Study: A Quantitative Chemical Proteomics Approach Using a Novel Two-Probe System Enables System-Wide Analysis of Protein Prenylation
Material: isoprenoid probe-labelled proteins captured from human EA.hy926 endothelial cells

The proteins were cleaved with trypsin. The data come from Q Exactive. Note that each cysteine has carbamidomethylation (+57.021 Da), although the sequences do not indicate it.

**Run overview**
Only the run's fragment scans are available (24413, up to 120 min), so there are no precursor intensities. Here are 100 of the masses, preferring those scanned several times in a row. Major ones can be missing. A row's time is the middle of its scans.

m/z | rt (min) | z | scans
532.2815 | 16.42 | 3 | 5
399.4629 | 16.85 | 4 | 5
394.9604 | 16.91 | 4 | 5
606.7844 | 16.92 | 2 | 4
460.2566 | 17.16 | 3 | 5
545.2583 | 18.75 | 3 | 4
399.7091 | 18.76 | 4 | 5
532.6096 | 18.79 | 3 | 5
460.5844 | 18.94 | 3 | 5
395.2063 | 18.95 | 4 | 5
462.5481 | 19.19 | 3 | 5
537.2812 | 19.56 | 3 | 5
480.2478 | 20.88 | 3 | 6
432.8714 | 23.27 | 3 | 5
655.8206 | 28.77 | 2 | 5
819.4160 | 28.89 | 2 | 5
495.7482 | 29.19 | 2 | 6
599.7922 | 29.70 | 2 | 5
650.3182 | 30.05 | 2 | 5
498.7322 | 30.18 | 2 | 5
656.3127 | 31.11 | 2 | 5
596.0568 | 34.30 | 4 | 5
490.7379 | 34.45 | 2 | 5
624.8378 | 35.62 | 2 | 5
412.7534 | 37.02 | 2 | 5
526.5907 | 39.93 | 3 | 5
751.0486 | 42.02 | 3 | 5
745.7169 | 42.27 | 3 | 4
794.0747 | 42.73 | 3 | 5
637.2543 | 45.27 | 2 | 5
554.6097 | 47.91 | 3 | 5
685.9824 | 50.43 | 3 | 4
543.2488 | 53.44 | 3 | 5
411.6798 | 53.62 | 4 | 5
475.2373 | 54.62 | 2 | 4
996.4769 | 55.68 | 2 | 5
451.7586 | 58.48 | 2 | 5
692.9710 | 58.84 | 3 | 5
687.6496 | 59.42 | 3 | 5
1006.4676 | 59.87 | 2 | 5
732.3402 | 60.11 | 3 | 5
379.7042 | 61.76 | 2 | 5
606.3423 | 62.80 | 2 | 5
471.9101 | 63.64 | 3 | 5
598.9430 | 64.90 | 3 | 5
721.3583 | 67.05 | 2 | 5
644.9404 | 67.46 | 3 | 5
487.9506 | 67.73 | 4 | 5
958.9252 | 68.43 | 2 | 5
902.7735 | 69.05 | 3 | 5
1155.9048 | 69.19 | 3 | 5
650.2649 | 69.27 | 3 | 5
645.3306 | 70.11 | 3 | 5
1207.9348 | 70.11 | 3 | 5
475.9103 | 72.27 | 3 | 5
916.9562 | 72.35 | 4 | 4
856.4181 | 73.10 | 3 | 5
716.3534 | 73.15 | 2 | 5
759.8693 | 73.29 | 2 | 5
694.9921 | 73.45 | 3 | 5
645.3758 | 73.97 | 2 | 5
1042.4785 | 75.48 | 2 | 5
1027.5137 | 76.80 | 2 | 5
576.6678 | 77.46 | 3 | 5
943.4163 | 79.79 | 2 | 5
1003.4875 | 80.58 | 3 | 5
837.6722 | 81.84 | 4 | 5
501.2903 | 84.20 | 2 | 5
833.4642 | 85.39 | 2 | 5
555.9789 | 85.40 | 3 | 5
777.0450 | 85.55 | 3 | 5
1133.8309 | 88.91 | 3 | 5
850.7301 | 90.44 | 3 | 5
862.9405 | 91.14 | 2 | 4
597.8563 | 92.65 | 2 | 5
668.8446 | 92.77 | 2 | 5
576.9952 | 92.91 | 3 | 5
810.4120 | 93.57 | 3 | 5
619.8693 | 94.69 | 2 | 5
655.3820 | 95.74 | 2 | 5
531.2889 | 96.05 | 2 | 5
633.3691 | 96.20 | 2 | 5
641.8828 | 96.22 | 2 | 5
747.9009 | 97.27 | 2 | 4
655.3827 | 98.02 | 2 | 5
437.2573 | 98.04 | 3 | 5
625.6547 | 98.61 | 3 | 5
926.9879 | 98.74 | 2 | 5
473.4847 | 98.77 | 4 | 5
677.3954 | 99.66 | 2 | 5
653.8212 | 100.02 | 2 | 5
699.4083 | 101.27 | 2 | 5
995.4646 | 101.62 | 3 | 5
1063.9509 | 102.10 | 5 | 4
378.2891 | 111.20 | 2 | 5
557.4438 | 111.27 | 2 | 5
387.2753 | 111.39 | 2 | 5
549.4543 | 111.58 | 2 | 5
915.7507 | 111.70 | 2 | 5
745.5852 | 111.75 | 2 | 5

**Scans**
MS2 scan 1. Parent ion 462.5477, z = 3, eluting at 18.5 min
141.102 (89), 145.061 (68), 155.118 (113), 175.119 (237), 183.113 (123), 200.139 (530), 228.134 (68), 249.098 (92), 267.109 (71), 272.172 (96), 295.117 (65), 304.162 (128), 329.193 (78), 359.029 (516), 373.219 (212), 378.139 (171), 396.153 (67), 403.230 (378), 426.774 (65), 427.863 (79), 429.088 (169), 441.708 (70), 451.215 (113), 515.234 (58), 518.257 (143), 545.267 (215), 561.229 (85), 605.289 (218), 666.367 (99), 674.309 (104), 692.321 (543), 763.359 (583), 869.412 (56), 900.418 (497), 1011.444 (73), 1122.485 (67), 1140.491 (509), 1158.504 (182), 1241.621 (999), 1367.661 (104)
Best candidate: NIEEHASSDVER [99%]
Marked peaks: 175.119 y1, 200.139 a2, 228.134 b2, 249.098 internal EH-H2O, 267.109 internal EH, 304.162 y2, 378.139 internal EEH-H2O, 396.153 internal EEH, 403.230 y3, 441.708 y8-H2O²⁺, 515.234 y9²⁺, 518.257 y4, 605.289 y5, 674.309 y6-H2O, 692.321 y6, 763.359 y7, 900.418 y8, 1011.444 y9-H2O, 1140.491 y10-H2O, 1158.504 y10

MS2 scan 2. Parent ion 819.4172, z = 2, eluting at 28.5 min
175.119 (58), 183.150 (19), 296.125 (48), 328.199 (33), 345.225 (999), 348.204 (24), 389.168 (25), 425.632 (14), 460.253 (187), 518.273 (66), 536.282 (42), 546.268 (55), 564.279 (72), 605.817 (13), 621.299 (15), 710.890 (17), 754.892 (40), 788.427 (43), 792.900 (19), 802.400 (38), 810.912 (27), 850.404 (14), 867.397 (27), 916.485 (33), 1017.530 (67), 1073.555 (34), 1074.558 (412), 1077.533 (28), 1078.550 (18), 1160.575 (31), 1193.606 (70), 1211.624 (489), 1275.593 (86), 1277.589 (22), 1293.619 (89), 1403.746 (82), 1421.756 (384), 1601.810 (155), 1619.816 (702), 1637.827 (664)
Best candidate: ESPLHGTQNTINK[+43.0058]R [90%]
Marked peaks: 175.119 y1, 296.125 b3-H2O, 348.204 internal PLH, 536.282 a5, 546.268 b5-H2O, 564.279 b5, 621.299 b6, 754.892 y13²⁺, 788.427 y6, 810.912 prec-NH3²⁺, 850.404 b8, 916.485 y7, 1017.530 y8, 1074.558 y9, 1160.575 b11-H2O, 1193.606 y10-H2O, 1211.624 y10, 1275.593 b12-NH3, 1403.746 y12-H2O, 1421.756 y12, 1637.827 prec

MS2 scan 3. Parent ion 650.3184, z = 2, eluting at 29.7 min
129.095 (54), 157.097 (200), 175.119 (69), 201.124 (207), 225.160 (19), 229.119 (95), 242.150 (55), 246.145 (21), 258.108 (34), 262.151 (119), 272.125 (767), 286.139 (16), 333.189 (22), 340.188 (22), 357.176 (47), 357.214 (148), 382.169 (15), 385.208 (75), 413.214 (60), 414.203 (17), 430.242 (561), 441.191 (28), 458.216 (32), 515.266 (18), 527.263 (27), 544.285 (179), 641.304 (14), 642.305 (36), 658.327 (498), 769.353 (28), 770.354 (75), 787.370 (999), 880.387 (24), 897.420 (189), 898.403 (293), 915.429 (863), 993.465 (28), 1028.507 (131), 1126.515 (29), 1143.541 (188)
Best candidate: GVDLQENNPASR [99%]
Marked peaks: 157.097 b2, 175.119 y1, 201.124 internal DL-CO, 229.119 internal DL, 242.150 internal LQ, 258.108 internal QE, 262.151 y2, 272.125 b3, 333.189 y3, 357.176 internal DLQ, 357.214 a4, 385.208 b4, 413.214 y4-NH3, 430.242 y4, 458.216 y8²⁺, 527.263 y5-NH3, 544.285 y5, 642.305 b6, 658.327 y6, 769.353 y7-H2O, 787.370 y7, 897.420 y8-H2O, 898.403 y8-NH3, 915.429 y8, 1028.507 y9, 1126.515 y10-NH3, 1143.541 y10

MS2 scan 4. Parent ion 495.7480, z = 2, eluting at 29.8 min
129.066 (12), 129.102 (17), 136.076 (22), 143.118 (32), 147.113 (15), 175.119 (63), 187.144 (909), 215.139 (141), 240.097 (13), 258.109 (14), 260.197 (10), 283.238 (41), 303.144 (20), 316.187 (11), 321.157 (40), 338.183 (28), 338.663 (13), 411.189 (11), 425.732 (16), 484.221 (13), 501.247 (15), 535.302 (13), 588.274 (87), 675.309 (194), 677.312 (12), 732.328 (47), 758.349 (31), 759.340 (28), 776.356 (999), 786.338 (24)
Best candidate: TITSSYYR [99%]
Marked peaks: 136.076 immonium Y, 175.119 y1, 187.144 a2, 215.139 b2, 316.187 b3, 321.157 y2-NH3, 338.183 y2, 484.221 y3-NH3, 501.247 y3, 588.274 y4, 675.309 y5, 758.349 y6-H2O, 759.340 y6-NH3, 776.356 y6

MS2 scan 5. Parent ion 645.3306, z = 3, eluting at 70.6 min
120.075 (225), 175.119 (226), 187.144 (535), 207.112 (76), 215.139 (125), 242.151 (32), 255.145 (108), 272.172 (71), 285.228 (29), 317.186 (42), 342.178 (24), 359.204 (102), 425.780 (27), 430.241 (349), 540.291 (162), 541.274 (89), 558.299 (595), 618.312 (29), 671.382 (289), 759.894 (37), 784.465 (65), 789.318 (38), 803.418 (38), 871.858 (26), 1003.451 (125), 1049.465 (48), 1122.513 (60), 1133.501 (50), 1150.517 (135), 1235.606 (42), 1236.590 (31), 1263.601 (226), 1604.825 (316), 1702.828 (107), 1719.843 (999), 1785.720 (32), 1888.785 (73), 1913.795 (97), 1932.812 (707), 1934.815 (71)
Best candidate: TLDSWRDEFLIQASPR [99%]
Marked peaks: 175.119 y1, 187.144 a2, 207.112 y4-NH3²⁺, 215.139 b2, 242.151 internal IQ, 255.145 y2-NH3, 272.172 y2, 342.178 y3-NH3, 359.204 y3, 430.241 y4, 540.291 y5-H2O, 541.274 y5-NH3, 558.299 y5, 671.382 y6, 784.465 y7, 1003.451 b8, 1150.517 b9, 1235.606 a10, 1263.601 b10, 1604.825 y13, 1702.828 y14-NH3, 1719.843 y14

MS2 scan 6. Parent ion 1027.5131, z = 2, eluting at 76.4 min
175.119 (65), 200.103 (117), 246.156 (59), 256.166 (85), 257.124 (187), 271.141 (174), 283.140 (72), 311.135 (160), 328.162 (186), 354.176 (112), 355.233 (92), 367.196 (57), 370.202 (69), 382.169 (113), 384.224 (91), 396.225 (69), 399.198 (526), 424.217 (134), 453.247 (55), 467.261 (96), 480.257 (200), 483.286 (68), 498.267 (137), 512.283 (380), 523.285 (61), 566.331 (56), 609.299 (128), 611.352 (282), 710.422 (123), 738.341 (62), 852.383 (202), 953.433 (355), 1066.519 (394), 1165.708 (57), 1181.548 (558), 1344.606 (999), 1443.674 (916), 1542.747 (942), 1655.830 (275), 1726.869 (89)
Best candidate: GAQAAIVVYDITNEESFAR [99%]
Marked peaks: 175.119 y1, 200.103 internal AQ, 246.156 y2, 256.166 internal AAI, 257.124 b3, 271.141 internal AQA, 311.135 b4-NH3, 328.162 b4, 355.233 internal AAIV, 382.169 b5-NH3, 384.224 internal QAAI, 399.198 b5, 480.257 y4, 512.283 b6, 609.299 y5, 611.352 b7, 710.422 b8, 738.341 y6, 852.383 y7, 953.433 y8, 1066.519 y9, 1181.548 y10, 1344.606 y11, 1443.674 y12, 1542.747 y13, 1655.830 y14, 1726.869 y15

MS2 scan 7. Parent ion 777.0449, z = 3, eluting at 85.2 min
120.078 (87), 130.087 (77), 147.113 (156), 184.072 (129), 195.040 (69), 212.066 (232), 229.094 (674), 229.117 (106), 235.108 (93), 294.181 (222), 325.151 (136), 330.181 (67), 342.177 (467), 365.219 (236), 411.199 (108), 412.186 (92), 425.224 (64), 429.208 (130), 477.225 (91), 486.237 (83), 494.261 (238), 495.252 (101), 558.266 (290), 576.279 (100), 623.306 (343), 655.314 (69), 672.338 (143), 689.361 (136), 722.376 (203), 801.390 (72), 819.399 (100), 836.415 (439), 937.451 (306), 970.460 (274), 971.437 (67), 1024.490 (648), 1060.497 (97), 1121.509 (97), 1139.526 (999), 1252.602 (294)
Best candidate: NNLSFIETSALDSTNVEEAFK [99%]
Marked peaks: 120.078 immonium F, 130.087 y1-NH3, 147.113 y1, 212.066 b2-NH3, 229.094 b2, 229.117 internal LD, 235.108 internal SF, 294.181 y2, 325.151 b3-NH3, 342.177 b3, 365.219 y3, 411.199 b4-H2O, 412.186 b4-NH3, 429.208 b4, 494.261 y4, 558.266 b5-H2O, 576.279 b5, 623.306 y5, 672.338 b6-NH3, 689.361 b6, 722.376 y6, 819.399 y7-NH3, 836.415 y7, 937.451 y8, 1024.490 y9, 1060.497 b10-NH3, 1121.509 y10-H2O, 1139.526 y10, 1252.602 y11

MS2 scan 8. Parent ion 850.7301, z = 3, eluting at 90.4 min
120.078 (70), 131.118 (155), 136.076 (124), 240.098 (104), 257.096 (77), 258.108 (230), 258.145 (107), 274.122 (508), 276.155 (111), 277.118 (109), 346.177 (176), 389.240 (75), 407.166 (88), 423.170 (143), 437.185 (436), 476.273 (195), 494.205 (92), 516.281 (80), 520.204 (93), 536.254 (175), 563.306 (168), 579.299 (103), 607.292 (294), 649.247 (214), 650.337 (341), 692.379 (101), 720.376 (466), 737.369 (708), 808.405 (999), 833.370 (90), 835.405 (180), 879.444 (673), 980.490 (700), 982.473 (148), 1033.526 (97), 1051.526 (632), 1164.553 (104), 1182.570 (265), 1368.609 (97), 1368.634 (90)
Best candidate: LCYVALDFEQEMATAASSSSLEK [99%]
Marked peaks: 136.076 immonium Y, 240.098 internal EQ-H2O, 258.108 internal EQ, 258.145 y2-H2O, 274.122 b2, 276.155 y2, 277.118 internal FE, 389.240 y3, 423.170 internal CYV, 437.185 b3, 476.273 y4, 494.205 internal CYVA, 520.204 internal DFEQ, 536.254 b4, 563.306 y5, 579.299 a5, 607.292 b5, 650.337 y6, 692.379 a6, 720.376 b6, 737.369 y7, 808.405 y8, 835.405 b7, 879.444 y9, 980.490 y10, 982.473 b8, 1033.526 y11-H2O, 1051.526 y11, 1164.553 y12-H2O, 1182.570 y12, 1368.609 b11

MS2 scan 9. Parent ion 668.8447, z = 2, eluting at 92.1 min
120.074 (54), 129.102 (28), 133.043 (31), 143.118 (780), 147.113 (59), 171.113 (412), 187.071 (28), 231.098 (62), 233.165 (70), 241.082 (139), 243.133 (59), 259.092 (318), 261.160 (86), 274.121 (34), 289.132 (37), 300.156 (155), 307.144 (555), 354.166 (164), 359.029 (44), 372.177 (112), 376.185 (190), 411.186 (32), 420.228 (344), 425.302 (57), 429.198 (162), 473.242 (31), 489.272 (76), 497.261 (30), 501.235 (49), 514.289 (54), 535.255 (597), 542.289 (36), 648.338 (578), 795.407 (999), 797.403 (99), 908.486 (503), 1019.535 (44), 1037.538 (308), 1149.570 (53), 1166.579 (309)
Best candidate: GIEELFLDLCK [99%]
Marked peaks: 129.102 y1-H2O, 133.043 immonium C(cam), 143.118 a2, 147.113 y1, 171.113 b2, 231.098 internal EE-CO, 233.165 internal LF-CO, 241.082 internal EE-H2O, 243.133 internal IE, 259.092 internal EE, 261.160 internal LF, 274.121 internal LC, 289.132 y2-H2O, 300.156 b3, 307.144 y2, 354.166 internal IEE-H2O, 372.177 internal IEE, 376.185 internal FLD, 411.186 b4-H2O, 420.228 y3, 429.198 b4, 489.272 internal LFLD, 535.255 y4, 648.338 y5, 795.407 y6, 908.486 y7, 1037.538 y8, 1166.579 y9

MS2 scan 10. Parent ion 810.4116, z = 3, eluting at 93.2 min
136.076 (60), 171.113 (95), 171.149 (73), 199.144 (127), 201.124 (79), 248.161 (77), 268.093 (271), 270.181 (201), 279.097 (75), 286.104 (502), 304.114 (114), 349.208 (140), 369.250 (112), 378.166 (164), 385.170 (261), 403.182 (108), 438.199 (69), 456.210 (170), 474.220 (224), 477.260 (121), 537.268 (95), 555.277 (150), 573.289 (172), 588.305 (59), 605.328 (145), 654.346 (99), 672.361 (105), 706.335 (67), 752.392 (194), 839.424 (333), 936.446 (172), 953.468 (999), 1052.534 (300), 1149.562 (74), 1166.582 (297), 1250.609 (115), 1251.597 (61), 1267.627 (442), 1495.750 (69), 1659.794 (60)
Best candidate: DSTVAVVVYDITNVNSFQQTTK [99%]
Marked peaks: 136.076 immonium Y, 171.113 internal VA, 171.149 internal VV-CO, 199.144 internal VV, 201.124 internal TV, 248.161 y2, 270.181 internal VAV, 279.097 internal YD, 286.104 b3-H2O, 304.114 b3, 349.208 y3, 369.250 internal VAVV, 378.166 internal VYD, 385.170 b4-H2O, 403.182 b4, 456.210 b5-H2O, 474.220 b5, 477.260 y4, 555.277 b6-H2O, 573.289 b6, 588.305 y5-NH3, 605.328 y5, 654.346 b7-H2O, 672.361 b7, 752.392 y6, 839.424 y7, 936.446 y8-NH3, 953.468 y8, 1052.534 y9, 1149.562 y10-NH3, 1166.582 y10, 1250.609 y11-NH3, 1267.627 y11, 1495.750 y13

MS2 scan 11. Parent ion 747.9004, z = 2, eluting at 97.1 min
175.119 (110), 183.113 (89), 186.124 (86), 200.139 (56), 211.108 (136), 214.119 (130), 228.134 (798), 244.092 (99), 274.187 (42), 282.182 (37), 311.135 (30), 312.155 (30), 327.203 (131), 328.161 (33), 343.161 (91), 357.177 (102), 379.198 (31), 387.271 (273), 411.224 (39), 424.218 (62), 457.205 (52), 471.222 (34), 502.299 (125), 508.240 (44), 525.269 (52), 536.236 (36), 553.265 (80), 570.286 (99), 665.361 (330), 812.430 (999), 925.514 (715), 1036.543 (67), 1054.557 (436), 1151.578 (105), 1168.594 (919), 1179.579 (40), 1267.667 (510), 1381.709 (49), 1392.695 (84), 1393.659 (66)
Best candidate: INVNEIFYDLVR [99%]
Marked peaks: 175.119 y1, 186.124 internal NV-CO, 200.139 a2, 211.108 b2-NH3, 214.119 internal NV, 228.134 b2, 244.092 internal NE, 274.187 y2, 327.203 b3, 328.161 internal NVN, 343.161 internal VNE, 357.177 internal NEI, 387.271 y3, 424.218 b4-NH3, 457.205 internal NVNE, 502.299 y4, 553.265 b5-NH3, 570.286 b5, 665.361 y5, 812.430 y6, 925.514 y7, 1036.543 y8-H2O, 1054.557 y8, 1151.578 y9-NH3, 1168.594 y9, 1267.667 y10, 1381.709 y11

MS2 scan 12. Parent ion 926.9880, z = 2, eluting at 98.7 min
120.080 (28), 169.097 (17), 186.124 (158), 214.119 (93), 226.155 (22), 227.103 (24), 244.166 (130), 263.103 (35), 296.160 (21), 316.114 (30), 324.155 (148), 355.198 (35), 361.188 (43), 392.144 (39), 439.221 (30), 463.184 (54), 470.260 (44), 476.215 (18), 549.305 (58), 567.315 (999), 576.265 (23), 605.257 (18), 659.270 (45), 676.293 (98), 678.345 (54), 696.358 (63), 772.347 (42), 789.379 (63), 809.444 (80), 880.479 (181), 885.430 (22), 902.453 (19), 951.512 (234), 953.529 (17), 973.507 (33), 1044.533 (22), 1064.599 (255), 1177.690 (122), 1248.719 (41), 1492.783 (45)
Best candidate: NVFDEAILAALEPPEPK [99%]
Marked peaks: 120.080 immonium F, 186.124 a2, 214.119 b2, 226.155 y2-H2O, 227.103 internal EP, 244.166 y2, 263.103 internal FD, 316.114 internal DEA, 324.155 internal EPP, 355.198 y3-H2O, 361.188 b3, 392.144 internal FDE, 463.184 internal FDEA, 470.260 y4, 476.215 b4, 549.305 y5-H2O, 567.315 y5, 605.257 b5, 659.270 b6-NH3, 676.293 b6, 678.345 y6-H2O, 696.358 y6, 772.347 b7-NH3, 789.379 b7, 809.444 y7, 880.479 y8, 885.430 b8-NH3, 902.453 b8, 951.512 y9, 973.507 b9, 1044.533 b10, 1064.599 y10, 1177.690 y11, 1248.719 y12, 1492.783 y14

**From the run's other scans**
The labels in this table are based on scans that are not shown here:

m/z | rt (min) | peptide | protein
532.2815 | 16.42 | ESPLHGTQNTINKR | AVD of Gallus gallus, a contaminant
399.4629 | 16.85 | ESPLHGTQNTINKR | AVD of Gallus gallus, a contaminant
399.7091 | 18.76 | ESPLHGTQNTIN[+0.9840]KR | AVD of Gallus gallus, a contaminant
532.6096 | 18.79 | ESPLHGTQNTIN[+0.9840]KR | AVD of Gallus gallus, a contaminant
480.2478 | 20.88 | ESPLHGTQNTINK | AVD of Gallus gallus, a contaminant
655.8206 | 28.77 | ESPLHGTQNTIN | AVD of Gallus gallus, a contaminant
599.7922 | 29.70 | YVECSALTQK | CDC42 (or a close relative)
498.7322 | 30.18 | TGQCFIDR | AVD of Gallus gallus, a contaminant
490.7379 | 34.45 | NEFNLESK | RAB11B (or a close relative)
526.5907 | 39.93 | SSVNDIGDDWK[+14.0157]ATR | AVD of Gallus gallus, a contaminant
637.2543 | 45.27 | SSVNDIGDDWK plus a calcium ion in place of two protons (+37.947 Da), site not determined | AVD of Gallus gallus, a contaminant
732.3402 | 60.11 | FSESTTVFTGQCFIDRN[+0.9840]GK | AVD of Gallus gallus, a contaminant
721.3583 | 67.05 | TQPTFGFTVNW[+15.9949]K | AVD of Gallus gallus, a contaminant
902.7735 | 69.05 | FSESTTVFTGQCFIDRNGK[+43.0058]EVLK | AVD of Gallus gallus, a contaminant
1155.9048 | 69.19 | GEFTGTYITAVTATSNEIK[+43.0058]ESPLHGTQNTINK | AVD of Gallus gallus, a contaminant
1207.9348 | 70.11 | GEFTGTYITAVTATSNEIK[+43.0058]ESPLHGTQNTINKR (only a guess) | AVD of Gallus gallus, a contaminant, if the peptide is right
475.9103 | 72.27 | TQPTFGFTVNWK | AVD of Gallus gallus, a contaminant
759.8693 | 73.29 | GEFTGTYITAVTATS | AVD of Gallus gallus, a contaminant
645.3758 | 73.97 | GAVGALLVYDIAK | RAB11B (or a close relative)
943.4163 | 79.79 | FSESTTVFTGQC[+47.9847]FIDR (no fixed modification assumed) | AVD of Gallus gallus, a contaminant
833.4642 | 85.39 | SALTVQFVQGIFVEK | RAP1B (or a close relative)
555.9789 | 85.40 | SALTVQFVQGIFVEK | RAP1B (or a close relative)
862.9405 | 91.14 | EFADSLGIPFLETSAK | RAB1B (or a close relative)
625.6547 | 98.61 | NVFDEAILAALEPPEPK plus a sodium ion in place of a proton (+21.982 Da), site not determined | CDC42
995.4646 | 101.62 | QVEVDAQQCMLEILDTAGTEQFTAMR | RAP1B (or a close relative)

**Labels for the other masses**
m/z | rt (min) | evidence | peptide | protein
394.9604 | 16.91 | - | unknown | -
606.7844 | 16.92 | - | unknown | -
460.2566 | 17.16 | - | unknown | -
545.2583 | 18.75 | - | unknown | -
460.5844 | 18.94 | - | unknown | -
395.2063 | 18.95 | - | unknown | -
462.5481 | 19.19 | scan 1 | NIEEHASSDVER | RAB8B
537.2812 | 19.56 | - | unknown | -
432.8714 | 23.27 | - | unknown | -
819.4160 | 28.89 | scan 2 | ESPLHGTQNTINK[+43.0058]R | AVD of Gallus gallus, a contaminant
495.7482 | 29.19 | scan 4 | TITSSYYR | RAB1B (or a close relative)
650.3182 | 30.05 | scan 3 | GVDLQENNPASR | RAB5C
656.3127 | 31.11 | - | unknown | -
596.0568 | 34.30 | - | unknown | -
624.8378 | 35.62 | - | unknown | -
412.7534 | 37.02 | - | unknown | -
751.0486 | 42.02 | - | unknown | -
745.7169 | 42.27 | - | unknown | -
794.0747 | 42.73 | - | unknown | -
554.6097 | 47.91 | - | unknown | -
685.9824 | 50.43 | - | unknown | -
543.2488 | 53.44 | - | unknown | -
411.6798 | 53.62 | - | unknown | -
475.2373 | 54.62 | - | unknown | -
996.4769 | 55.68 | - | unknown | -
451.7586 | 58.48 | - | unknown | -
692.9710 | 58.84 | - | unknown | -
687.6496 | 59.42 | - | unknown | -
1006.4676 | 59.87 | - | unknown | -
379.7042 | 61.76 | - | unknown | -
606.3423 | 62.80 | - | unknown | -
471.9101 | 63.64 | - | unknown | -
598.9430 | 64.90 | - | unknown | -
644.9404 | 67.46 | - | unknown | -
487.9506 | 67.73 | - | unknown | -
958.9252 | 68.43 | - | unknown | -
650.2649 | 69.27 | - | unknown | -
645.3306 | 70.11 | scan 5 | TLDSWRDEFLIQASPR | RAB7A
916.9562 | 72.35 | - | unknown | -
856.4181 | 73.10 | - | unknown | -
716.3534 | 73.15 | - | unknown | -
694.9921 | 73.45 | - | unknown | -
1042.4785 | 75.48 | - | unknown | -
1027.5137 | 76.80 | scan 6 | GAQAAIVVYDITNEESFAR | RAB5A
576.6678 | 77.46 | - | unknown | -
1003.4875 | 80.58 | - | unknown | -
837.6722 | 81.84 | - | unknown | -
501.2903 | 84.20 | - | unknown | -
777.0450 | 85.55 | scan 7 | NNLSFIETSALDSTNVEEAFK | RAB11B
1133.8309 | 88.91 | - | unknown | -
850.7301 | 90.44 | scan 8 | LCYVALDFEQEMATAASSSSLEK | ACTB (or a close relative)
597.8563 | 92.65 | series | probably an ethoxylated polymer, one of a series with steps of C2H4O | -
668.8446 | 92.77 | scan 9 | GIEELFLDLCK | RAB21
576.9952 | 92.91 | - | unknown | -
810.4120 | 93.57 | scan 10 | DSTVAVVVYDITNVNSFQQTTK | RAB6A
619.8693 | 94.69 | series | probably an ethoxylated polymer, one of a series with steps of C2H4O | -
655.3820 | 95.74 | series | probably an ethoxylated polymer, one of a series with steps of C2H4O | -
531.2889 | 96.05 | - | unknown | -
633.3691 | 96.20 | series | probably an ethoxylated polymer, one of a series with steps of C2H4O | -
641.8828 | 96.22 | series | probably an ethoxylated polymer, one of a series with steps of C2H4O | -
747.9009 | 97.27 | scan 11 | INVNEIFYDLVR | RAP1B (or a close relative)
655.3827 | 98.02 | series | probably an ethoxylated polymer, one of a series with steps of C2H4O | -
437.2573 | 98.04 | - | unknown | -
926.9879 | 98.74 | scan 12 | NVFDEAILAALEPPEPK | CDC42
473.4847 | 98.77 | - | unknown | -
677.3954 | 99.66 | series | probably an ethoxylated polymer, one of a series with steps of C2H4O | -
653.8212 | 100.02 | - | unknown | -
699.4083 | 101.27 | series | probably an ethoxylated polymer, one of a series with steps of C2H4O | -
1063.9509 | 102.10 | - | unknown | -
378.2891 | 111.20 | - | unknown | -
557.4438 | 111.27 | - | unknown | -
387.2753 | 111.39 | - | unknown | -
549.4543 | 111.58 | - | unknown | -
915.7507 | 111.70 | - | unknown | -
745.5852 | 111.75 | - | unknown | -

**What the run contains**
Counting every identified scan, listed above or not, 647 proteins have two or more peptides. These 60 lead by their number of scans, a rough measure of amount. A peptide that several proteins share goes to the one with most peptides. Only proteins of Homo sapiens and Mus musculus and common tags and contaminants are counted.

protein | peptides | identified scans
Avidin (AVD, P02701, Gallus gallus), a common contaminant | 51 | 1119
Transforming protein RhoA (RHOA, P61586) | 31 | 160
Ovalbumin (SERPINB14, P01012, Gallus gallus), a common contaminant | 50 | 130
Ras-related protein Rab-1B (RAB1B, Q9H0U4) | 15 | 124
Cell division control protein 42 homolog (CDC42, P60953) | 34 | 109
Ras-related protein Rab-5C (RAB5C, P51148) | 22 | 100
Plectin (PLEC, Q15149) | 86 | 89
Ras-related protein Rab-7a (RAB7A, P51149) | 25 | 89
Ras-related protein Rap-1b (RAP1B, P61224) | 19 | 80
Ras-related protein Rab-2A (RAB2A, P61019) | 17 | 78
Ras-related protein Rab-11B (RAB11B, Q15907) | 17 | 75
Serine/arginine repetitive matrix protein 2 (SRRM2, Q9UQ35) | 52 | 72
Ras-related protein Rab-6A (RAB6A, P20340) | 16 | 70
Keratin, type II cytoskeletal 1 (KRT1, P04264), a common contaminant | 38 | 68
Actin, cytoplasmic 1 (ACTB, P60709) | 23 | 67
Trypsin (P00761, Sus scrofa), a common contaminant | 20 | 66
Large ribosomal subunit protein eL32 (RPL32, P62910) | 17 | 65
Acetyl-CoA carboxylase 1 (ACACA, Q13085) | 52 | 57
Keratin, type I cytoskeletal 10 (KRT10, P13645), a common contaminant | 36 | 57
2',3'-cyclic-nucleotide 3'-phosphodiesterase (CNP, P09543) | 31 | 57
Elongation factor 2 (EEF2, P13639) | 39 | 56
Ras-related protein Rab-14 (RAB14, P61106) | 19 | 53
Albumin (ALB, P02769, Bos taurus), a common contaminant | 41 | 52
Alpha-actinin-4 (ACTN4, O43707) | 36 | 48
Ras-related protein Rab-21 (RAB21, Q9UL25) | 17 | 48
Ras-related protein Rab-34 (RAB34, Q9BZG1) | 17 | 48
Heat shock protein HSP 90-alpha (HSP90AA1, P07900) | 32 | 47
Pyruvate kinase PKM (PKM, P14618) | 29 | 47
Ras-related protein Rab-11A (RAB11A, P62491) | 5 | 47
Ras-related C3 botulinum toxin substrate 1 (RAC1, P63000) | 16 | 46
Filamin-B (FLNB, O75369) | 44 | 45
Annexin A2 (ANXA2, P07355) | 25 | 45
Keratin, type I cytoskeletal 9 (KRT9, P35527), a common contaminant | 29 | 42
Filamin-A (FLNA, P21333) | 38 | 41
Lysozyme C (LYZ, P00698, Gallus gallus), a common contaminant | 17 | 41
Elongation factor 1-alpha 1 (EEF1A1, P68104) (or a close relative) | 19 | 40
Ras-related protein Rab-32 (RAB32, Q13637) | 17 | 40
Ras-related protein Rab-10 (RAB10, P61026) | 15 | 40
Heat shock cognate 71 kDa protein (HSPA8, P11142) | 22 | 39
Tubulin beta chain (TUBB, P07437) | 21 | 39
Ras-related protein Rab-35 (RAB35, Q15286) | 11 | 39
Ras-related protein R-Ras2 (RRAS2, P62070) | 16 | 38
Glyceraldehyde-3-phosphate dehydrogenase (GAPDH, P04406) | 18 | 37
Vimentin (VIM, P08670) | 22 | 36
Annexin A5 (ANXA5, P08758) | 17 | 36
Myosin-9 (MYH9, P35579) | 33 | 35
Tubulin alpha-1A chain (TUBA1A, Q71U36) (or a close relative) | 19 | 35
Clathrin heavy chain 1 (CLTC, Q00610) | 31 | 34
L-lactate dehydrogenase A chain (LDHA, P00338) | 20 | 34
Rho-related GTP-binding protein RhoG (RHOG, P84095) | 14 | 34
Ras-related protein Rab-3B (RAB3B, P20337) | 7 | 34
Ras-related protein Rab-23 (RAB23, Q9ULC3) | 15 | 33
Ras-related protein Ral-B (RALB, P11234) | 12 | 33
Ras-related protein Rab-18 (RAB18, Q9NP72) | 10 | 32
Ras-related protein Rab-5A (RAB5A, P20339) | 7 | 32
Ras-related protein R-Ras (RRAS, P10301) | 15 | 31
Protein-glutamine gamma-glutamyltransferase 2 (TGM2, P21980) | 22 | 29
Ras-related protein Rab-22A (RAB22A, Q9UL26) | 14 | 29
Myoferlin (MYOF, Q9NZM1) | 27 | 27
Pyruvate carboxylase, mitochondrial (PC, P11498) | 26 | 27